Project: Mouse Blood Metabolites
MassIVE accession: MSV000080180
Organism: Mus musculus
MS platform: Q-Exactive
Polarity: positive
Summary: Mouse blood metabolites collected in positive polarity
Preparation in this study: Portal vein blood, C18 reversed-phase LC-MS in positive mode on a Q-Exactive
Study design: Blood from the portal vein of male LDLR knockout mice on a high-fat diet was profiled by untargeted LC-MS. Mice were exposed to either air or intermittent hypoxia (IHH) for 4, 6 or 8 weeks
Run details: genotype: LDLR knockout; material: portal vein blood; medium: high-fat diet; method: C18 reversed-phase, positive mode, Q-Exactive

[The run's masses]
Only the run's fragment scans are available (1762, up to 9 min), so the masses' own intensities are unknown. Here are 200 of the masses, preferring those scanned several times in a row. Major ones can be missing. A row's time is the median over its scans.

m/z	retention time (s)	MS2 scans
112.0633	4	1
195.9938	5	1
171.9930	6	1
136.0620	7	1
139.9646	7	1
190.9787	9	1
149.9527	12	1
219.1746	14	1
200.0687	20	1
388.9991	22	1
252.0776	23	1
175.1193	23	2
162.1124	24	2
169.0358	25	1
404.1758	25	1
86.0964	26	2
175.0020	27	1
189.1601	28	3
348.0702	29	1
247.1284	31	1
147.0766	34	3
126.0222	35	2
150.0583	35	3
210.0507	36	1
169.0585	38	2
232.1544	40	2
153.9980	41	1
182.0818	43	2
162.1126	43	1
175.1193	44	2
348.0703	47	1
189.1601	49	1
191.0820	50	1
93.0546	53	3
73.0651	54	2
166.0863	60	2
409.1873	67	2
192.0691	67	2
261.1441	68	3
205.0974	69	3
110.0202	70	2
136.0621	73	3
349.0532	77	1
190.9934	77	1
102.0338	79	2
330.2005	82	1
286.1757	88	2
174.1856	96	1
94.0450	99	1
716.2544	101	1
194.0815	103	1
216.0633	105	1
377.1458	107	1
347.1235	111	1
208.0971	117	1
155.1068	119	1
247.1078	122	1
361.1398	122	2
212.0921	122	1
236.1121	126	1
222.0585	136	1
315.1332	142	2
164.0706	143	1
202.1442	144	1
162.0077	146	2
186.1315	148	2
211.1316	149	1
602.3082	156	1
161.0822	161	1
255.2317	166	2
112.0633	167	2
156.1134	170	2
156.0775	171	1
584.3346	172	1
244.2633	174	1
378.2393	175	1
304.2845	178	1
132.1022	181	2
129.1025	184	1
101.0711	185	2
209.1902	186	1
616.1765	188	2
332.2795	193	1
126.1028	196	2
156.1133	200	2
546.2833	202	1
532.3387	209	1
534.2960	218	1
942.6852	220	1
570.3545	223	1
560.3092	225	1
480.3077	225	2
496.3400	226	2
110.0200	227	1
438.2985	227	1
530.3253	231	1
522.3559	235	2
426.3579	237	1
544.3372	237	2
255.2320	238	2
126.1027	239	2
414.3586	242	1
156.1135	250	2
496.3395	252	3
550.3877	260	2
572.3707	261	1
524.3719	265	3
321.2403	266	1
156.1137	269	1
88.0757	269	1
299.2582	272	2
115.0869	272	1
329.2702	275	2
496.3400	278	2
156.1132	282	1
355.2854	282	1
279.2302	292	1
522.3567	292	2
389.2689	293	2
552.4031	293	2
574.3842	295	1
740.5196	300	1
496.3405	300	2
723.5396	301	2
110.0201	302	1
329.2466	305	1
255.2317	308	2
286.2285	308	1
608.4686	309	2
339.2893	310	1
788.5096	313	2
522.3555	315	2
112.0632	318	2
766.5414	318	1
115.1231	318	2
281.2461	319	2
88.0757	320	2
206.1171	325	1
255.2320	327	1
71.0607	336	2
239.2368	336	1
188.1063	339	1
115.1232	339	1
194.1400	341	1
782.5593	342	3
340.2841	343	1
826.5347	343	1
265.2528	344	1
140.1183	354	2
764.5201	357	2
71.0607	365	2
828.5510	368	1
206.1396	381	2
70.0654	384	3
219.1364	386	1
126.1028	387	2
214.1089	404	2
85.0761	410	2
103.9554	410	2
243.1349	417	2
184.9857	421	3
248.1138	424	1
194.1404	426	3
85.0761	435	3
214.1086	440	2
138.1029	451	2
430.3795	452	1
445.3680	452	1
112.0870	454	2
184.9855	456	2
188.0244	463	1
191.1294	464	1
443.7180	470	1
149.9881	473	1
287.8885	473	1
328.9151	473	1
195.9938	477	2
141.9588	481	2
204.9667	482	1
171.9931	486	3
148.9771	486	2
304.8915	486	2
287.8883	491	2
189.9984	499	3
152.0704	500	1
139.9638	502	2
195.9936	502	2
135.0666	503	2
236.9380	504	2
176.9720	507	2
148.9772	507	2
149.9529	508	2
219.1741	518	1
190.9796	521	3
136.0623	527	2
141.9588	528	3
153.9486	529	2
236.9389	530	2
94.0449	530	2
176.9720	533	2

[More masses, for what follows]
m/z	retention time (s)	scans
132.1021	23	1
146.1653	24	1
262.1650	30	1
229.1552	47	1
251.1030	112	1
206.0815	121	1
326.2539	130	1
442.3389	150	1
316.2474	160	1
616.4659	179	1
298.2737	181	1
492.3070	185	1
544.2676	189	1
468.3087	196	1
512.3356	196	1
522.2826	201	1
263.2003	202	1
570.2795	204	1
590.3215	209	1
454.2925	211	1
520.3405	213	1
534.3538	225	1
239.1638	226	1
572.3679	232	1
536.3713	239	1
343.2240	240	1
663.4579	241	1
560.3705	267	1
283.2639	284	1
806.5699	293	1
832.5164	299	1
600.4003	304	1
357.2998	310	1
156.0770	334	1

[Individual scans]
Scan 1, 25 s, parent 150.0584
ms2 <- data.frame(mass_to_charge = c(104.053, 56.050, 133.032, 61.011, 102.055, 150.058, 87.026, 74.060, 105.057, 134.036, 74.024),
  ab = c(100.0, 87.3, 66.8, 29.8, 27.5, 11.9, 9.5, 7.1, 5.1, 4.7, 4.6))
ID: C5H11NO2S, seen as [M+H]+. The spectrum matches Methionine, CSCCC(N)C(=O)O (MSI level 2).
Annotated peaks: 56.050 C3H6N+; 61.011 C2H5S+; 74.024 C2H4NO2+; 74.060 C3H8NO+; 87.026 C4H7S+; 102.055 C4H8NO2+; 104.053 C4H10NS+; 133.032 C5H9O2S+; 150.058 C5H12NO2S+ precursor

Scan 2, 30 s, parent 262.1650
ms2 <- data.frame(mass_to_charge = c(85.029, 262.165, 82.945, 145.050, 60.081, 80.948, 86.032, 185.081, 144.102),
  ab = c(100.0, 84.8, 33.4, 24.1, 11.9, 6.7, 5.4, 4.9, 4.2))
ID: [M+H]+ of CAR 5:0;O, C12H23NO5 (rule-based lipid annotation). Only the carbons, unsaturation and extra oxygens of the chain are known.
Annotated peaks: 60.081 C3H10N+; 85.029 C4H5O2+; 144.102 C7H14NO2+; 145.050 C6H9O4+; 185.081 C9H13O4+; 262.165 C12H24NO5+ precursor

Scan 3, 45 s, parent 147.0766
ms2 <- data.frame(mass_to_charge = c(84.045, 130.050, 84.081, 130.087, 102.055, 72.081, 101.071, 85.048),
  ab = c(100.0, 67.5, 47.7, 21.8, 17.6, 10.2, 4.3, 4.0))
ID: Best structure, with high confidence: Glutamine, NC(=O)CCC(N)C(=O)O (C5H10N2O3, [M+H]+). Estimated probability 0.92. Likely class: Carboxylic acids and derivatives.
Chance of each structure for C5H10N2O3 [M+H]+: Glutamine, NC(=O)CCC(N)C(=O)O (0.92); none of these (0.08)
Annotated peaks: 72.081 C4H10N+; 84.045 C4H6NO+; 101.071 C4H9N2O+; 102.055 C4H8NO2+; 130.050 C5H8NO3+

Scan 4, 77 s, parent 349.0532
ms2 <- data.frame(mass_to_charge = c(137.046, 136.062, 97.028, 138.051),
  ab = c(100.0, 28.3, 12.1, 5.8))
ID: Tentatively Inosine-5'-monophosphate, O=c1nc[nH]c2c1ncn2C1OC(COP(=O)(O)O)C(O)C1O (C10H13N4O8P, [M+H]+). Estimated probability 0.68. Likely class: Purine nucleotides.
Chance of each structure for C10H13N4O8P [M+H]+: Inosine-5'-monophosphate, O=c1nc[nH]c2c1ncn2C1OC(COP(=O)(O)O)C(O)C1O (0.68); none of these (0.32)
Annotated peaks: 97.028 C5H5O2+; 137.046 C5H5N4O+

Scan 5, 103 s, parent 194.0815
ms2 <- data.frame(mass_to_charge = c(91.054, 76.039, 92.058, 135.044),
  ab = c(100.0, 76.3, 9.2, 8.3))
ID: Neutral formula C10H11NO3 ([M+H]+); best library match Phenylacetylglycine, SMILES C(=O)(O)CN=C(O)Cc1ccccc1. Regioisomers cannot be ruled out by MS2.
Annotated peaks: 76.039 C2H6NO2+; 91.054 C7H7+ benzyl/tropylium

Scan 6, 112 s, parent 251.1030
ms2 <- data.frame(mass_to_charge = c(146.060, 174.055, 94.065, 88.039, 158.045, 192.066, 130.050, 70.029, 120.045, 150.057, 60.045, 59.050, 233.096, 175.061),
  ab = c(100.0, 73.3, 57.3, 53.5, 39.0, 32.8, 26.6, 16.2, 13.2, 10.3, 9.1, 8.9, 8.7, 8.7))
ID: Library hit: CC(=O)NC(CC(=O)c1ccccc1N)C(=O)O; C12H14N2O4; [M+H]+.
Annotated peaks: 60.045 C2H6NO+; 70.029 C3H4NO+; 88.039 C3H6NO2+; 94.065 C6H8N+ (piece *c1ccccc1N); 120.045 C7H6NO+ (piece *C(=O)c1ccccc1N); 130.050 C5H8NO3+ (piece *CC(NC(C)=O)C(=O)O); 146.060 C9H8NO+; 158.045 C6H8NO4+ (piece *C(=O)CC(NC(C)=O)C(=O)O); 174.055 C10H8NO2+; 192.066 C10H10NO3+ (piece *C(CC(=O)c1ccccc1N)C(=O)O)

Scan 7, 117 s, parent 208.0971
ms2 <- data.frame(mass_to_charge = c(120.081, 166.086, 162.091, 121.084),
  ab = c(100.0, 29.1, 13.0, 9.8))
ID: C11H13NO3, seen as [M+H]+. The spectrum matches N-acetylphenylalanine, CC(=O)NC(Cc1ccccc1)C(=O)O (MSI level 2). Regioisomers cannot be ruled out by MS2.
Annotated peaks: 120.081 C8H10N+ phenylalanine immonium; 162.091 C10H12NO+; 166.086 C9H12NO2+

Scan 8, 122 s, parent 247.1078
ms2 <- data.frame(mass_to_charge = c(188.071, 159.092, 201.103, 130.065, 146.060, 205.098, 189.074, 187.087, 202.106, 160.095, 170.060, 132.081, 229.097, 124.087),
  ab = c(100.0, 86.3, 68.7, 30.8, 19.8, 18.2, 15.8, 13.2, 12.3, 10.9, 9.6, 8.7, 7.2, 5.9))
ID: Putatively N-Acetyltryptophan (C13H14N2O3, [M+H]+): CC(=O)NC(Cc1c[nH]c2ccccc12)C(=O)O.
Annotated peaks: 130.065 C9H8N+ indolylmethyl (quinolinium); 132.081 C9H10N+ (piece *Cc1c[nH]c2ccccc12); 146.060 C9H8NO+; 159.092 C10H11N2+ tryptophan immonium; 170.060 C11H8NO+; 187.087 C11H11N2O+; 188.071 C11H10NO2+ (piece *C(Cc1c[nH]c2ccccc12)C(=O)O); 201.103 C12H13N2O+; 205.098 C11H13N2O2+; 229.097 C13H13N2O2+

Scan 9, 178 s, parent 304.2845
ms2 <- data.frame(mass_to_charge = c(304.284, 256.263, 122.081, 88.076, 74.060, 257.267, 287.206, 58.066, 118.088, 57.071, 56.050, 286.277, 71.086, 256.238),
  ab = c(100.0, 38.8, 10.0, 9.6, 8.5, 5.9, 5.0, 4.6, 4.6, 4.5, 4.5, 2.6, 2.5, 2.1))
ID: Tentatively N,N-bis(2-hydroxyethyl)tridecan-1-amine oxide, CCCCCCCCCCCCC[N+]([O-])(CCO)CCO or a related isomer (C17H37NO3, [M+H]+). Estimated probability 0.54. Likely class: Organonitrogen compounds.
Annotated peaks: 56.050 C3H6N+; 57.071 C4H9+; 58.066 C3H8N+; 71.086 C5H11+; 74.060 C3H8NO+; 88.076 C4H10NO+; 122.081 C4H12NO3+; 256.263 C16H34NO+; 304.284 C17H38NO3+ precursor

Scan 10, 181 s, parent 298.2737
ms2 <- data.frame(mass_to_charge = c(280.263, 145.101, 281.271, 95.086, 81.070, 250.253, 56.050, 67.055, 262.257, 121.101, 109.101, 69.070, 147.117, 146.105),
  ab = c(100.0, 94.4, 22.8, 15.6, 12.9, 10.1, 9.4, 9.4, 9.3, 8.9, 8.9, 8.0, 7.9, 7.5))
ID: Tentatively the lipid SPB 18:2;O2 (C18H35NO2, [M+H]+). Estimated probability 0.67.
Annotated peaks: 56.050 C3H6N+; 67.055 C5H7+; 69.070 C5H9+; 81.070 C6H9+; 95.086 C7H11+; 109.101 C8H13+; 121.101 C9H13+; 145.101 C11H13+; 147.117 C11H15+; 250.253 C17H32N+; 280.263 C18H34NO+

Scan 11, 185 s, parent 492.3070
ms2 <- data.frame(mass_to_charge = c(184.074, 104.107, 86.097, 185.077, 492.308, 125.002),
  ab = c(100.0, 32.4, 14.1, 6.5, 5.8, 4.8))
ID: [M+H]+ of LPC 16:2, C24H46NO7P (rule-based lipid annotation).
Annotated peaks: 86.097 C5H12N+; 104.107 C5H14NO+; 184.074 C5H15NO4P+; 492.308 C24H47NO7P+ precursor

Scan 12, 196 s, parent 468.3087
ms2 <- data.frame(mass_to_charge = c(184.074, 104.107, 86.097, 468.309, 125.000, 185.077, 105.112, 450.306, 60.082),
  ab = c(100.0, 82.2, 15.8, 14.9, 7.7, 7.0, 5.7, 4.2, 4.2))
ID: LPC 14:0, C22H46NO7P, [M+H]+; lysophosphatidylcholine by its class-specific fragments. The spectrum gives chain length, not branching or attachment site.
Annotated peaks: 60.082 C3H10N+; 86.097 C5H12N+; 104.107 C5H14NO+; 125.000 C2H6O4P+; 184.074 C5H15NO4P+; 468.309 C22H47NO7P+ precursor

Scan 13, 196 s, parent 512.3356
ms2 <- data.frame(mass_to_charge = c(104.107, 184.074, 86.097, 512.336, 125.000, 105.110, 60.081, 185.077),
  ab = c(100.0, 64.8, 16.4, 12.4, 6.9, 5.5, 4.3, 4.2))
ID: Tentatively the lipid LPC 16:0;O (C24H50NO8P, [M+H]+). Estimated probability 0.99.
Annotated peaks: 60.081 C3H10N+; 86.097 C5H12N+; 104.107 C5H14NO+; 125.000 C2H6O4P+; 184.074 C5H15NO4P+; 512.336 C24H51NO8P+ precursor

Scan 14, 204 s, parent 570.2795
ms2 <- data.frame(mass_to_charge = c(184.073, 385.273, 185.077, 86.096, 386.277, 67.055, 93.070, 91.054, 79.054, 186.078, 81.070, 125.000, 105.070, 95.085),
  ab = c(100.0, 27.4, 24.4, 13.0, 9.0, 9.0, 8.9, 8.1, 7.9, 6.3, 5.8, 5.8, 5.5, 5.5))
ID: Probably LPS 22:6, C28H44NO9P, as [M+H]+. A better scan would help confirm this. Estimated probability 0.80.
Annotated peaks: 67.055 C5H7+; 79.054 C6H7+; 81.070 C6H9+; 86.096 C5H12N+; 91.054 C7H7+; 93.070 C7H9+; 95.085 C7H11+; 105.070 C8H9+; 125.000 C2H6O4P+; 184.073 C5H15NO4P+

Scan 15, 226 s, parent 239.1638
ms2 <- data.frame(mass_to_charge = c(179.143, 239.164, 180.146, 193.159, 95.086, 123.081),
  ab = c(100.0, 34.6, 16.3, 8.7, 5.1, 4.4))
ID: Tentatively 3,4-Dimethyl-5-pentyl-2-furanpropanoic acid, CCCCCc1oc(CCC(=O)O)c(C)c1C or a related isomer (C14H22O3, [M+H]+). Estimated probability 0.56.
Chance of each structure for C14H22O3 [M+H]+: 3,4-Dimethyl-5-pentyl-2-furanpropanoic acid, CCCCCc1oc(CCC(=O)O)c(C)c1C (0.43); none of these (0.57)
Annotated peaks: 95.086 C7H11+; 123.081 C8H11O+; 179.143 C12H19O+; 193.159 C13H21O+; 239.164 C14H23O3+ precursor

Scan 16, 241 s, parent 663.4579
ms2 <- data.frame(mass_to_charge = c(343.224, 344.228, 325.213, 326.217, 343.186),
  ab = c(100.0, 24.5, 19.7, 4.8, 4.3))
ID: Tentatively the lipid FA 20:4;O (C20H32O3, [2M+Na]+). Another ion of the same compound would help confirm this. Estimated probability 0.54.
Annotated peaks: 325.213 C20H30NaO2+; 343.224 C20H32NaO3+

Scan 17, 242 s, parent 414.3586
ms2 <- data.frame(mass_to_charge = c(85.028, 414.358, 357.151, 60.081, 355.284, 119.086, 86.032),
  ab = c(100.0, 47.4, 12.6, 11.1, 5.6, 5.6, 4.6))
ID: Level 3: CAR 17:0 | C24H47NO4 | [M+H]+. Branching and the place of the chain on the backbone are not determined.
Annotated peaks: 60.081 C3H10N+; 85.028 C4H5O2+; 119.086 C9H11+; 355.284 C21H39O4+; 414.358 C24H48NO4+ precursor

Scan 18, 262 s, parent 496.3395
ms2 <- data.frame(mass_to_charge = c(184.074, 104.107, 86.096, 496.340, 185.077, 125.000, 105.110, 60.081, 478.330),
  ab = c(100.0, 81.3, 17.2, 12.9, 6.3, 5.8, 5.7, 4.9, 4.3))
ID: Level 3: LPC 16:0 | C24H50NO7P | [M+H]+.
Annotated peaks: 60.081 C3H10N+; 86.096 C5H12N+; 104.107 C5H14NO+; 125.000 C2H6O4P+; 184.074 C5H15NO4P+; 478.330 C24H49NO6P+; 496.340 C24H51NO7P+ precursor

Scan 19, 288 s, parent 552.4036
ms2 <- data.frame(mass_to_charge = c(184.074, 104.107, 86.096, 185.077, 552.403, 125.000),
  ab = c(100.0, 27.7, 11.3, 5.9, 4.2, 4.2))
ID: Fragments are those of a lysophosphatidylcholine. Mass fits LPC 20:0, C28H58NO7P, as [M+H]+. The spectrum gives chain length, not branching or attachment site.
Annotated peaks: 86.096 C5H12N+; 104.107 C5H14NO+; 125.000 C2H6O4P+; 184.074 C5H15NO4P+; 552.403 C28H59NO7P+ precursor

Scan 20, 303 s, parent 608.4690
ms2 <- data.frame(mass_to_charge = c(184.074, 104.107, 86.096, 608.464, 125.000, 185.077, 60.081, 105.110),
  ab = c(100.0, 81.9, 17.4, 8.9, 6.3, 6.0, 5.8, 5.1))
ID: Lipid LPC 24:0 (C32H66NO7P, [M+H]+), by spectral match. Belongs to lysophosphatidylcholine.
Annotated peaks: 60.081 C3H10N+; 86.096 C5H12N+; 104.107 C5H14NO+; 125.000 C2H6O4P+; 184.074 C5H15NO4P+; 608.464 C32H67NO7P+ precursor

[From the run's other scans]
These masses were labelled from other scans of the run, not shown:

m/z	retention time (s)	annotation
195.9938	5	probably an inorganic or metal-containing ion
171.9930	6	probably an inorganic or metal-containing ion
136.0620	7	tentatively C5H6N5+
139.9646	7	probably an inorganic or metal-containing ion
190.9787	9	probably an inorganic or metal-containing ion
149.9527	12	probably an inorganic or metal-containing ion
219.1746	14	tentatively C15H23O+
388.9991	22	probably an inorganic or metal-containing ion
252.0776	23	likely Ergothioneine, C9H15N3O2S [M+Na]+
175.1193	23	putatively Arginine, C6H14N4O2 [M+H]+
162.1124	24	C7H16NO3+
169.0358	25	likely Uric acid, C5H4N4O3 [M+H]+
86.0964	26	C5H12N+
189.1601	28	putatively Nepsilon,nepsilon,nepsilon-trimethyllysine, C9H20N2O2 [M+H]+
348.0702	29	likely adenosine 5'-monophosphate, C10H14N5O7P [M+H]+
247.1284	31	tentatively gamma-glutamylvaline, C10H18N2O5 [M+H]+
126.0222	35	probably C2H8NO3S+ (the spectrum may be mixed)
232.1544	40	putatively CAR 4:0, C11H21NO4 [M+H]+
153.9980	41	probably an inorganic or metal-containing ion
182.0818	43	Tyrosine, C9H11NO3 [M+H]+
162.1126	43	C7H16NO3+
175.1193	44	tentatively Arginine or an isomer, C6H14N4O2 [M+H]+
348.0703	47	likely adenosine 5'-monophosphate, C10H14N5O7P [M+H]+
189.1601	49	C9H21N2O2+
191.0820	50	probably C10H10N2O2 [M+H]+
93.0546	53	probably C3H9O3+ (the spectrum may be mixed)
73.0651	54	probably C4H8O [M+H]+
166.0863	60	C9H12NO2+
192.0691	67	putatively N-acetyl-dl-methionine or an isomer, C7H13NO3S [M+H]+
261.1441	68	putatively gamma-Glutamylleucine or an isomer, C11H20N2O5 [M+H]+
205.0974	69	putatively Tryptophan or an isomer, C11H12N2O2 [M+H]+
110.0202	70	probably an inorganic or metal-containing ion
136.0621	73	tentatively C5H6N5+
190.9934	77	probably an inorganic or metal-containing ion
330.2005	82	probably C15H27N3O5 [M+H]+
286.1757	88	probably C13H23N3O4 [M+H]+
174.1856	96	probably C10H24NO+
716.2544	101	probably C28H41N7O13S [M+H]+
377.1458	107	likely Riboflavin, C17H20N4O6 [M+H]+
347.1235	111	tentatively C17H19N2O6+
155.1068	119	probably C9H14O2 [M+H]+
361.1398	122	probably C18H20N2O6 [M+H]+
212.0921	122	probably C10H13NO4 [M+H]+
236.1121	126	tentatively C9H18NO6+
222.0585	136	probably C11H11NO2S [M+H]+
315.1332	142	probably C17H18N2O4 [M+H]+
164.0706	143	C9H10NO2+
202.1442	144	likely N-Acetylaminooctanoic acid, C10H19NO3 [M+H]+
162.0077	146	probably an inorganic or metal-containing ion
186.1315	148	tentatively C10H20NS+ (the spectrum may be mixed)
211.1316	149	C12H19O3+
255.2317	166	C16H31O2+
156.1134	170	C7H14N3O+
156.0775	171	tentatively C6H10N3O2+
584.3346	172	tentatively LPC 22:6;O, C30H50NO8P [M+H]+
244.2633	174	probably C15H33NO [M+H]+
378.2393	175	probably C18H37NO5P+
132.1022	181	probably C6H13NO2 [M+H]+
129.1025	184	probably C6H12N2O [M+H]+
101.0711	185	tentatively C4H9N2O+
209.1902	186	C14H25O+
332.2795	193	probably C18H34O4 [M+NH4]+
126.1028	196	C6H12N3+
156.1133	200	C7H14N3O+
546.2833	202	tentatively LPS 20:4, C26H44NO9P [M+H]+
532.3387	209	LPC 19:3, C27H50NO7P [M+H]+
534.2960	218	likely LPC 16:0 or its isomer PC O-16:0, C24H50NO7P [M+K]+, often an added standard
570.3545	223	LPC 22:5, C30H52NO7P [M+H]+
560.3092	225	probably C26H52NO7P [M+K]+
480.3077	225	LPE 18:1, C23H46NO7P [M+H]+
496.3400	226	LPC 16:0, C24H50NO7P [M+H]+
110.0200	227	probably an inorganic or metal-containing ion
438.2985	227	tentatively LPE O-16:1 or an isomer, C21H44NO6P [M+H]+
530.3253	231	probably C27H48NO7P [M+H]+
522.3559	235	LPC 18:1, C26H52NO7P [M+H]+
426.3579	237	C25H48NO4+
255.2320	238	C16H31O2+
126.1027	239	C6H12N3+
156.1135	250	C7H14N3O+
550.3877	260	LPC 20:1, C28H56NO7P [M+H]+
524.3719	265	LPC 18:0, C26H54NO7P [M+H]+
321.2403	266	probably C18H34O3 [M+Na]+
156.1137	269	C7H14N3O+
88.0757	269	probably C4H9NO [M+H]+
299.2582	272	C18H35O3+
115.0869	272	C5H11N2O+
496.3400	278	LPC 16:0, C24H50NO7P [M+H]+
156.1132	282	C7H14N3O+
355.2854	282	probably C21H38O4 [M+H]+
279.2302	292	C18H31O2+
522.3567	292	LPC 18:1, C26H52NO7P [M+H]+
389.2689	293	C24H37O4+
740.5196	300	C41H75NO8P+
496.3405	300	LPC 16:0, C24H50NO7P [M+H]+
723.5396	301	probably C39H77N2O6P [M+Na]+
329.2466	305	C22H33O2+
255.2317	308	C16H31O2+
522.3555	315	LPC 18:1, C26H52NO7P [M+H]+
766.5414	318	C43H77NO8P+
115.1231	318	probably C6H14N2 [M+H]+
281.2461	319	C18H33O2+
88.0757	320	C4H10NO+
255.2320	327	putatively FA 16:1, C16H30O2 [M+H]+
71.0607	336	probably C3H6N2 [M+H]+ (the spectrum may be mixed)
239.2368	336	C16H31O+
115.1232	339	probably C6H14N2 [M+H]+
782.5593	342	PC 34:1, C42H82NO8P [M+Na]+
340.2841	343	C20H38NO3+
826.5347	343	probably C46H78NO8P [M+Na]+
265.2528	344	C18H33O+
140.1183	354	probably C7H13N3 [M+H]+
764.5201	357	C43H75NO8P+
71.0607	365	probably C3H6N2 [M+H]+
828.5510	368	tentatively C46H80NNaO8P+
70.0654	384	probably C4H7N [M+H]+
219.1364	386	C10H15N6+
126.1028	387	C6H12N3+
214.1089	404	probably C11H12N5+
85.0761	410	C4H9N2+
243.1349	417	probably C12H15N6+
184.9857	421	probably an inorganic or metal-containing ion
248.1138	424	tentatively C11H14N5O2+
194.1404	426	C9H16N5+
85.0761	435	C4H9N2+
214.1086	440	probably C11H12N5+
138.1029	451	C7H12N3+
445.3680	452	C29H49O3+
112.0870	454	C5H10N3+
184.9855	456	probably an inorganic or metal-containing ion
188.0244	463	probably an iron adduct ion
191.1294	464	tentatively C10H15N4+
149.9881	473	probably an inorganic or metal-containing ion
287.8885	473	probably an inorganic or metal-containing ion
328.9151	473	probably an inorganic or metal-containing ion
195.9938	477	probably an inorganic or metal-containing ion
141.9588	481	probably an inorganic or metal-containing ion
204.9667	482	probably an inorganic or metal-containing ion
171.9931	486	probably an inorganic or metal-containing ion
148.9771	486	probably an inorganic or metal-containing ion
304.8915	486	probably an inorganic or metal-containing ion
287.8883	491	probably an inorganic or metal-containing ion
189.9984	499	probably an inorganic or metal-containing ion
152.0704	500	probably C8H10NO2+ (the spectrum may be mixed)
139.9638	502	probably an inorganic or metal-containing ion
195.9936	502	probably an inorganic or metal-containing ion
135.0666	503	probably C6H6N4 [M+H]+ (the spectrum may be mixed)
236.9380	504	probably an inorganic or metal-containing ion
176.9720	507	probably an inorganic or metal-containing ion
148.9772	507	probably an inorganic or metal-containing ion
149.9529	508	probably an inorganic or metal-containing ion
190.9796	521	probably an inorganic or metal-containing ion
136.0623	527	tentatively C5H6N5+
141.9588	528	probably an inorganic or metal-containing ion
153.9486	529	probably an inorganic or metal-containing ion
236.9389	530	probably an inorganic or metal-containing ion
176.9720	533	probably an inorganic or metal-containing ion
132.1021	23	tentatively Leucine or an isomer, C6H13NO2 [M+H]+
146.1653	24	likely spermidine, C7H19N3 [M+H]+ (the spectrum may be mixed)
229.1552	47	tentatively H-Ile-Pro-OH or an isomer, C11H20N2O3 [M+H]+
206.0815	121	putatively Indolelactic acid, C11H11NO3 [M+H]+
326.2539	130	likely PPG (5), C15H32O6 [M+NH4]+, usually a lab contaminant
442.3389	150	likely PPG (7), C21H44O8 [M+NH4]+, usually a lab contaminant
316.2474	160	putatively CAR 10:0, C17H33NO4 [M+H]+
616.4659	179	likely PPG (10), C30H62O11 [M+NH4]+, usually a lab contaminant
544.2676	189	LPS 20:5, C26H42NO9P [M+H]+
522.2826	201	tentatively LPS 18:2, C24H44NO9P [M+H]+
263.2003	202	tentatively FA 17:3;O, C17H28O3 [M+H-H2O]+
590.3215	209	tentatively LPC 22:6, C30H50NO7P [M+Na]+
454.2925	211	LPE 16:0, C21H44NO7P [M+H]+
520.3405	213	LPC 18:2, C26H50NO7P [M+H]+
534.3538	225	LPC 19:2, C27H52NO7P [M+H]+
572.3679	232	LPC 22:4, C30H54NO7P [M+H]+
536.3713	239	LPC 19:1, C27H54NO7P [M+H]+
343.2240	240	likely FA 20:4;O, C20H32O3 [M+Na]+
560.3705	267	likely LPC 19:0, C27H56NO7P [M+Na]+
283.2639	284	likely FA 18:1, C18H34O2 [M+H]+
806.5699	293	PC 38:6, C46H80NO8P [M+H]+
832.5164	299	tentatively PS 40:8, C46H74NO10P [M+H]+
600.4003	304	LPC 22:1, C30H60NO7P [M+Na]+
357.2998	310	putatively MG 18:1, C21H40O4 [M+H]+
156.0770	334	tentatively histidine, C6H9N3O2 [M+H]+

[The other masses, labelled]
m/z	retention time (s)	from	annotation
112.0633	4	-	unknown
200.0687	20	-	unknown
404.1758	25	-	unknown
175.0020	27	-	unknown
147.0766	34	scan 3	Glutamine, C5H10N2O3 [M+H]+
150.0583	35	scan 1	putatively Methionine, C5H11NO2S [M+H]+
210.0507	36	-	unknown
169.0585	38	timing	probably [M+Na]+ of the molecule that gives 147.0766 (Glutamine)
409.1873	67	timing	probably [2M+H]+ of the molecule that gives 205.0974 (putatively Tryptophan or an isomer)
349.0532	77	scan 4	tentatively Inosine-5'-monophosphate, C10H13N4O8P [M+H]+
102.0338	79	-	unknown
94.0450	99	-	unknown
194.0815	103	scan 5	putatively Phenylacetylglycine, C10H11NO3 [M+H]+
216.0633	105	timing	probably [M+Na]+ of the molecule that gives 194.0815 (putatively Phenylacetylglycine)
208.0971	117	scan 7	putatively N-acetylphenylalanine, C11H13NO3 [M+H]+
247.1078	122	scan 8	putatively N-Acetyltryptophan, C13H14N2O3 [M+H]+
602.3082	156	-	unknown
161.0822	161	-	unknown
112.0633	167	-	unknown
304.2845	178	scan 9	tentatively N,N-bis(2-hydroxyethyl)tridecan-1-amine oxide or an isomer, C17H37NO3 [M+H]+, usually a lab contaminant
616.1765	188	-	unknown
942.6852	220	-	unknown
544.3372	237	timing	probably [M+Na]+ of the molecule that gives 522.3559 (LPC 18:1)
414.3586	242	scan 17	CAR 17:0, C24H47NO4 [M+H]+
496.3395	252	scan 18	LPC 16:0, C24H50NO7P [M+H]+
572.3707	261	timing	probably [M+Na]+ of the molecule that gives 550.3877 (LPC 20:1)
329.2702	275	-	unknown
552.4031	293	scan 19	LPC 20:0, C28H58NO7P [M+H]+
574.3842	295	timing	probably [M+Na]+ of the molecule that gives 552.4031 (LPC 20:0)
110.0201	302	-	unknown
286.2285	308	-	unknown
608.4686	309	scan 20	putatively LPC 24:0, C32H66NO7P [M+H]+
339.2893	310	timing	probably [M+H-H2O]+ of the molecule that gives 357.2998 (putatively MG 18:1)
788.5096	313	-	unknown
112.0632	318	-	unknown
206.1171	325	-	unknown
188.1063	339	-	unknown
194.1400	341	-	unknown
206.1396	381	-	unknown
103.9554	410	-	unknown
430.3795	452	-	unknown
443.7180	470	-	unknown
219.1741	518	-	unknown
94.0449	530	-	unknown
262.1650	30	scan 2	CAR 5:0;O, C12H23NO5 [M+H]+
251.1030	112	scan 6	putatively CC(=O)NC(CC(=O)c1ccccc1N)C(=O)O, C12H14N2O4 [M+H]+
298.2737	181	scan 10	tentatively SPB 18:2;O2, C18H35NO2 [M+H]+
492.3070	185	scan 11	LPC 16:2, C24H46NO7P [M+H]+
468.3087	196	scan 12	LPC 14:0, C22H46NO7P [M+H]+
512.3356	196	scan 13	tentatively LPC 16:0;O, C24H50NO8P [M+H]+
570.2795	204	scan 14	likely LPS 22:6, C28H44NO9P [M+H]+
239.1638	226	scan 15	tentatively 3,4-Dimethyl-5-pentyl-2-furanpropanoic acid or an isomer, C14H22O3 [M+H]+
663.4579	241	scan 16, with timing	probably [2M+Na]+ of the molecule that gives 343.2240 (likely FA 20:4;O)

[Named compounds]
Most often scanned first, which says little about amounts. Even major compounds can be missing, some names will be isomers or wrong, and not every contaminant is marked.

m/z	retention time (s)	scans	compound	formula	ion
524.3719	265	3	LPC 18:0	C26H54NO7P	[M+H]+
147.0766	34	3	Glutamine	C5H10N2O3	[M+H]+
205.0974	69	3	putatively Tryptophan or an isomer	C11H12N2O2	[M+H]+
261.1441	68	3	putatively gamma-Glutamylleucine or an isomer	C11H20N2O5	[M+H]+
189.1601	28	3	putatively Nepsilon,nepsilon,nepsilon-trimethyllysine	C9H20N2O2	[M+H]+
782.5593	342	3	PC 34:1	C42H82NO8P	[M+Na]+
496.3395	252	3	LPC 16:0	C24H50NO7P	[M+H]+
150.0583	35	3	putatively Methionine	C5H11NO2S	[M+H]+
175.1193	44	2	tentatively Arginine or an isomer	C6H14N4O2	[M+H]+
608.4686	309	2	putatively LPC 24:0	C32H66NO7P	[M+H]+
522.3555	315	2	LPC 18:1	C26H52NO7P	[M+H]+
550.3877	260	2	LPC 20:1	C28H56NO7P	[M+H]+
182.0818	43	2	Tyrosine	C9H11NO3	[M+H]+
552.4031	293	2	LPC 20:0	C28H58NO7P	[M+H]+
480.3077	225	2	LPE 18:1	C23H46NO7P	[M+H]+
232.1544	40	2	putatively CAR 4:0	C11H21NO4	[M+H]+
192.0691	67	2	putatively N-acetyl-dl-methionine or an isomer	C7H13NO3S	[M+H]+
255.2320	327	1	putatively FA 16:1	C16H30O2	[M+H]+
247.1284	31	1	tentatively gamma-glutamylvaline	C10H18N2O5	[M+H]+
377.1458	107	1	likely Riboflavin	C17H20N4O6	[M+H]+
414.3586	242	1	CAR 17:0	C24H47NO4	[M+H]+
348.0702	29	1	likely adenosine 5'-monophosphate	C10H14N5O7P	[M+H]+
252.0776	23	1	likely Ergothioneine	C9H15N3O2S	[M+Na]+
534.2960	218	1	likely LPC 16:0 or its isomer PC O-16:0, often an added standard	C24H50NO7P	[M+K]+
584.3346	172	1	tentatively LPC 22:6;O	C30H50NO8P	[M+H]+
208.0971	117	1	putatively N-acetylphenylalanine	C11H13NO3	[M+H]+
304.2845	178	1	tentatively N,N-bis(2-hydroxyethyl)tridecan-1-amine oxide or an isomer, usually a lab contaminant	C17H37NO3	[M+H]+
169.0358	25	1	likely Uric acid	C5H4N4O3	[M+H]+
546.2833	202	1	tentatively LPS 20:4	C26H44NO9P	[M+H]+
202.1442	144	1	likely N-Acetylaminooctanoic acid	C10H19NO3	[M+H]+
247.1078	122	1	putatively N-Acetyltryptophan	C13H14N2O3	[M+H]+
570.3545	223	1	LPC 22:5	C30H52NO7P	[M+H]+
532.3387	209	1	LPC 19:3	C27H50NO7P	[M+H]+
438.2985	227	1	tentatively LPE O-16:1 or an isomer	C21H44NO6P	[M+H]+
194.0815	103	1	putatively Phenylacetylglycine	C10H11NO3	[M+H]+
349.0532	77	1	tentatively Inosine-5'-monophosphate	C10H13N4O8P	[M+H]+
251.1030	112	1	putatively CC(=O)NC(CC(=O)c1ccccc1N)C(=O)O	C12H14N2O4	[M+H]+
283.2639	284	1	likely FA 18:1	C18H34O2	[M+H]+
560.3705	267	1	likely LPC 19:0	C27H56NO7P	[M+Na]+
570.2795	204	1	likely LPS 22:6	C28H44NO9P	[M+H]+
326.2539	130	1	likely PPG (5), usually a lab contaminant	C15H32O6	[M+NH4]+
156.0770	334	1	tentatively histidine	C6H9N3O2	[M+H]+
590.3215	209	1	tentatively LPC 22:6	C30H50NO7P	[M+Na]+
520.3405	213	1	LPC 18:2	C26H50NO7P	[M+H]+
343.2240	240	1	likely FA 20:4;O	C20H32O3	[M+Na]+
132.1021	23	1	tentatively Leucine or an isomer	C6H13NO2	[M+H]+
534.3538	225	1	LPC 19:2	C27H52NO7P	[M+H]+
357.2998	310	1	putatively MG 18:1	C21H40O4	[M+H]+
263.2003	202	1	tentatively FA 17:3;O	C17H28O3	[M+H-H2O]+
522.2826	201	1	tentatively LPS 18:2	C24H44NO9P	[M+H]+
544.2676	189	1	LPS 20:5	C26H42NO9P	[M+H]+
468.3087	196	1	LPC 14:0	C22H46NO7P	[M+H]+
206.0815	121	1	putatively Indolelactic acid	C11H11NO3	[M+H]+
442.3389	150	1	likely PPG (7), usually a lab contaminant	C21H44O8	[M+NH4]+
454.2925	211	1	LPE 16:0	C21H44NO7P	[M+H]+
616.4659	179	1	likely PPG (10), usually a lab contaminant	C30H62O11	[M+NH4]+
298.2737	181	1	tentatively SPB 18:2;O2	C18H35NO2	[M+H]+
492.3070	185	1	LPC 16:2	C24H46NO7P	[M+H]+
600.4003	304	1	LPC 22:1	C30H60NO7P	[M+Na]+
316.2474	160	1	putatively CAR 10:0	C17H33NO4	[M+H]+
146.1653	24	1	likely spermidine (the spectrum may be mixed)	C7H19N3	[M+H]+
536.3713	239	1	LPC 19:1	C27H54NO7P	[M+H]+
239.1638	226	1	tentatively 3,4-Dimethyl-5-pentyl-2-furanpropanoic acid or an isomer	C14H22O3	[M+H]+
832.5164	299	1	tentatively PS 40:8	C46H74NO10P	[M+H]+
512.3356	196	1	tentatively LPC 16:0;O	C24H50NO8P	[M+H]+
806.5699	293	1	PC 38:6	C46H80NO8P	[M+H]+
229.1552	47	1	tentatively H-Ile-Pro-OH or an isomer	C11H20N2O3	[M+H]+
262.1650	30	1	CAR 5:0;O	C12H23NO5	[M+H]+
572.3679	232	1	LPC 22:4	C30H54NO7P	[M+H]+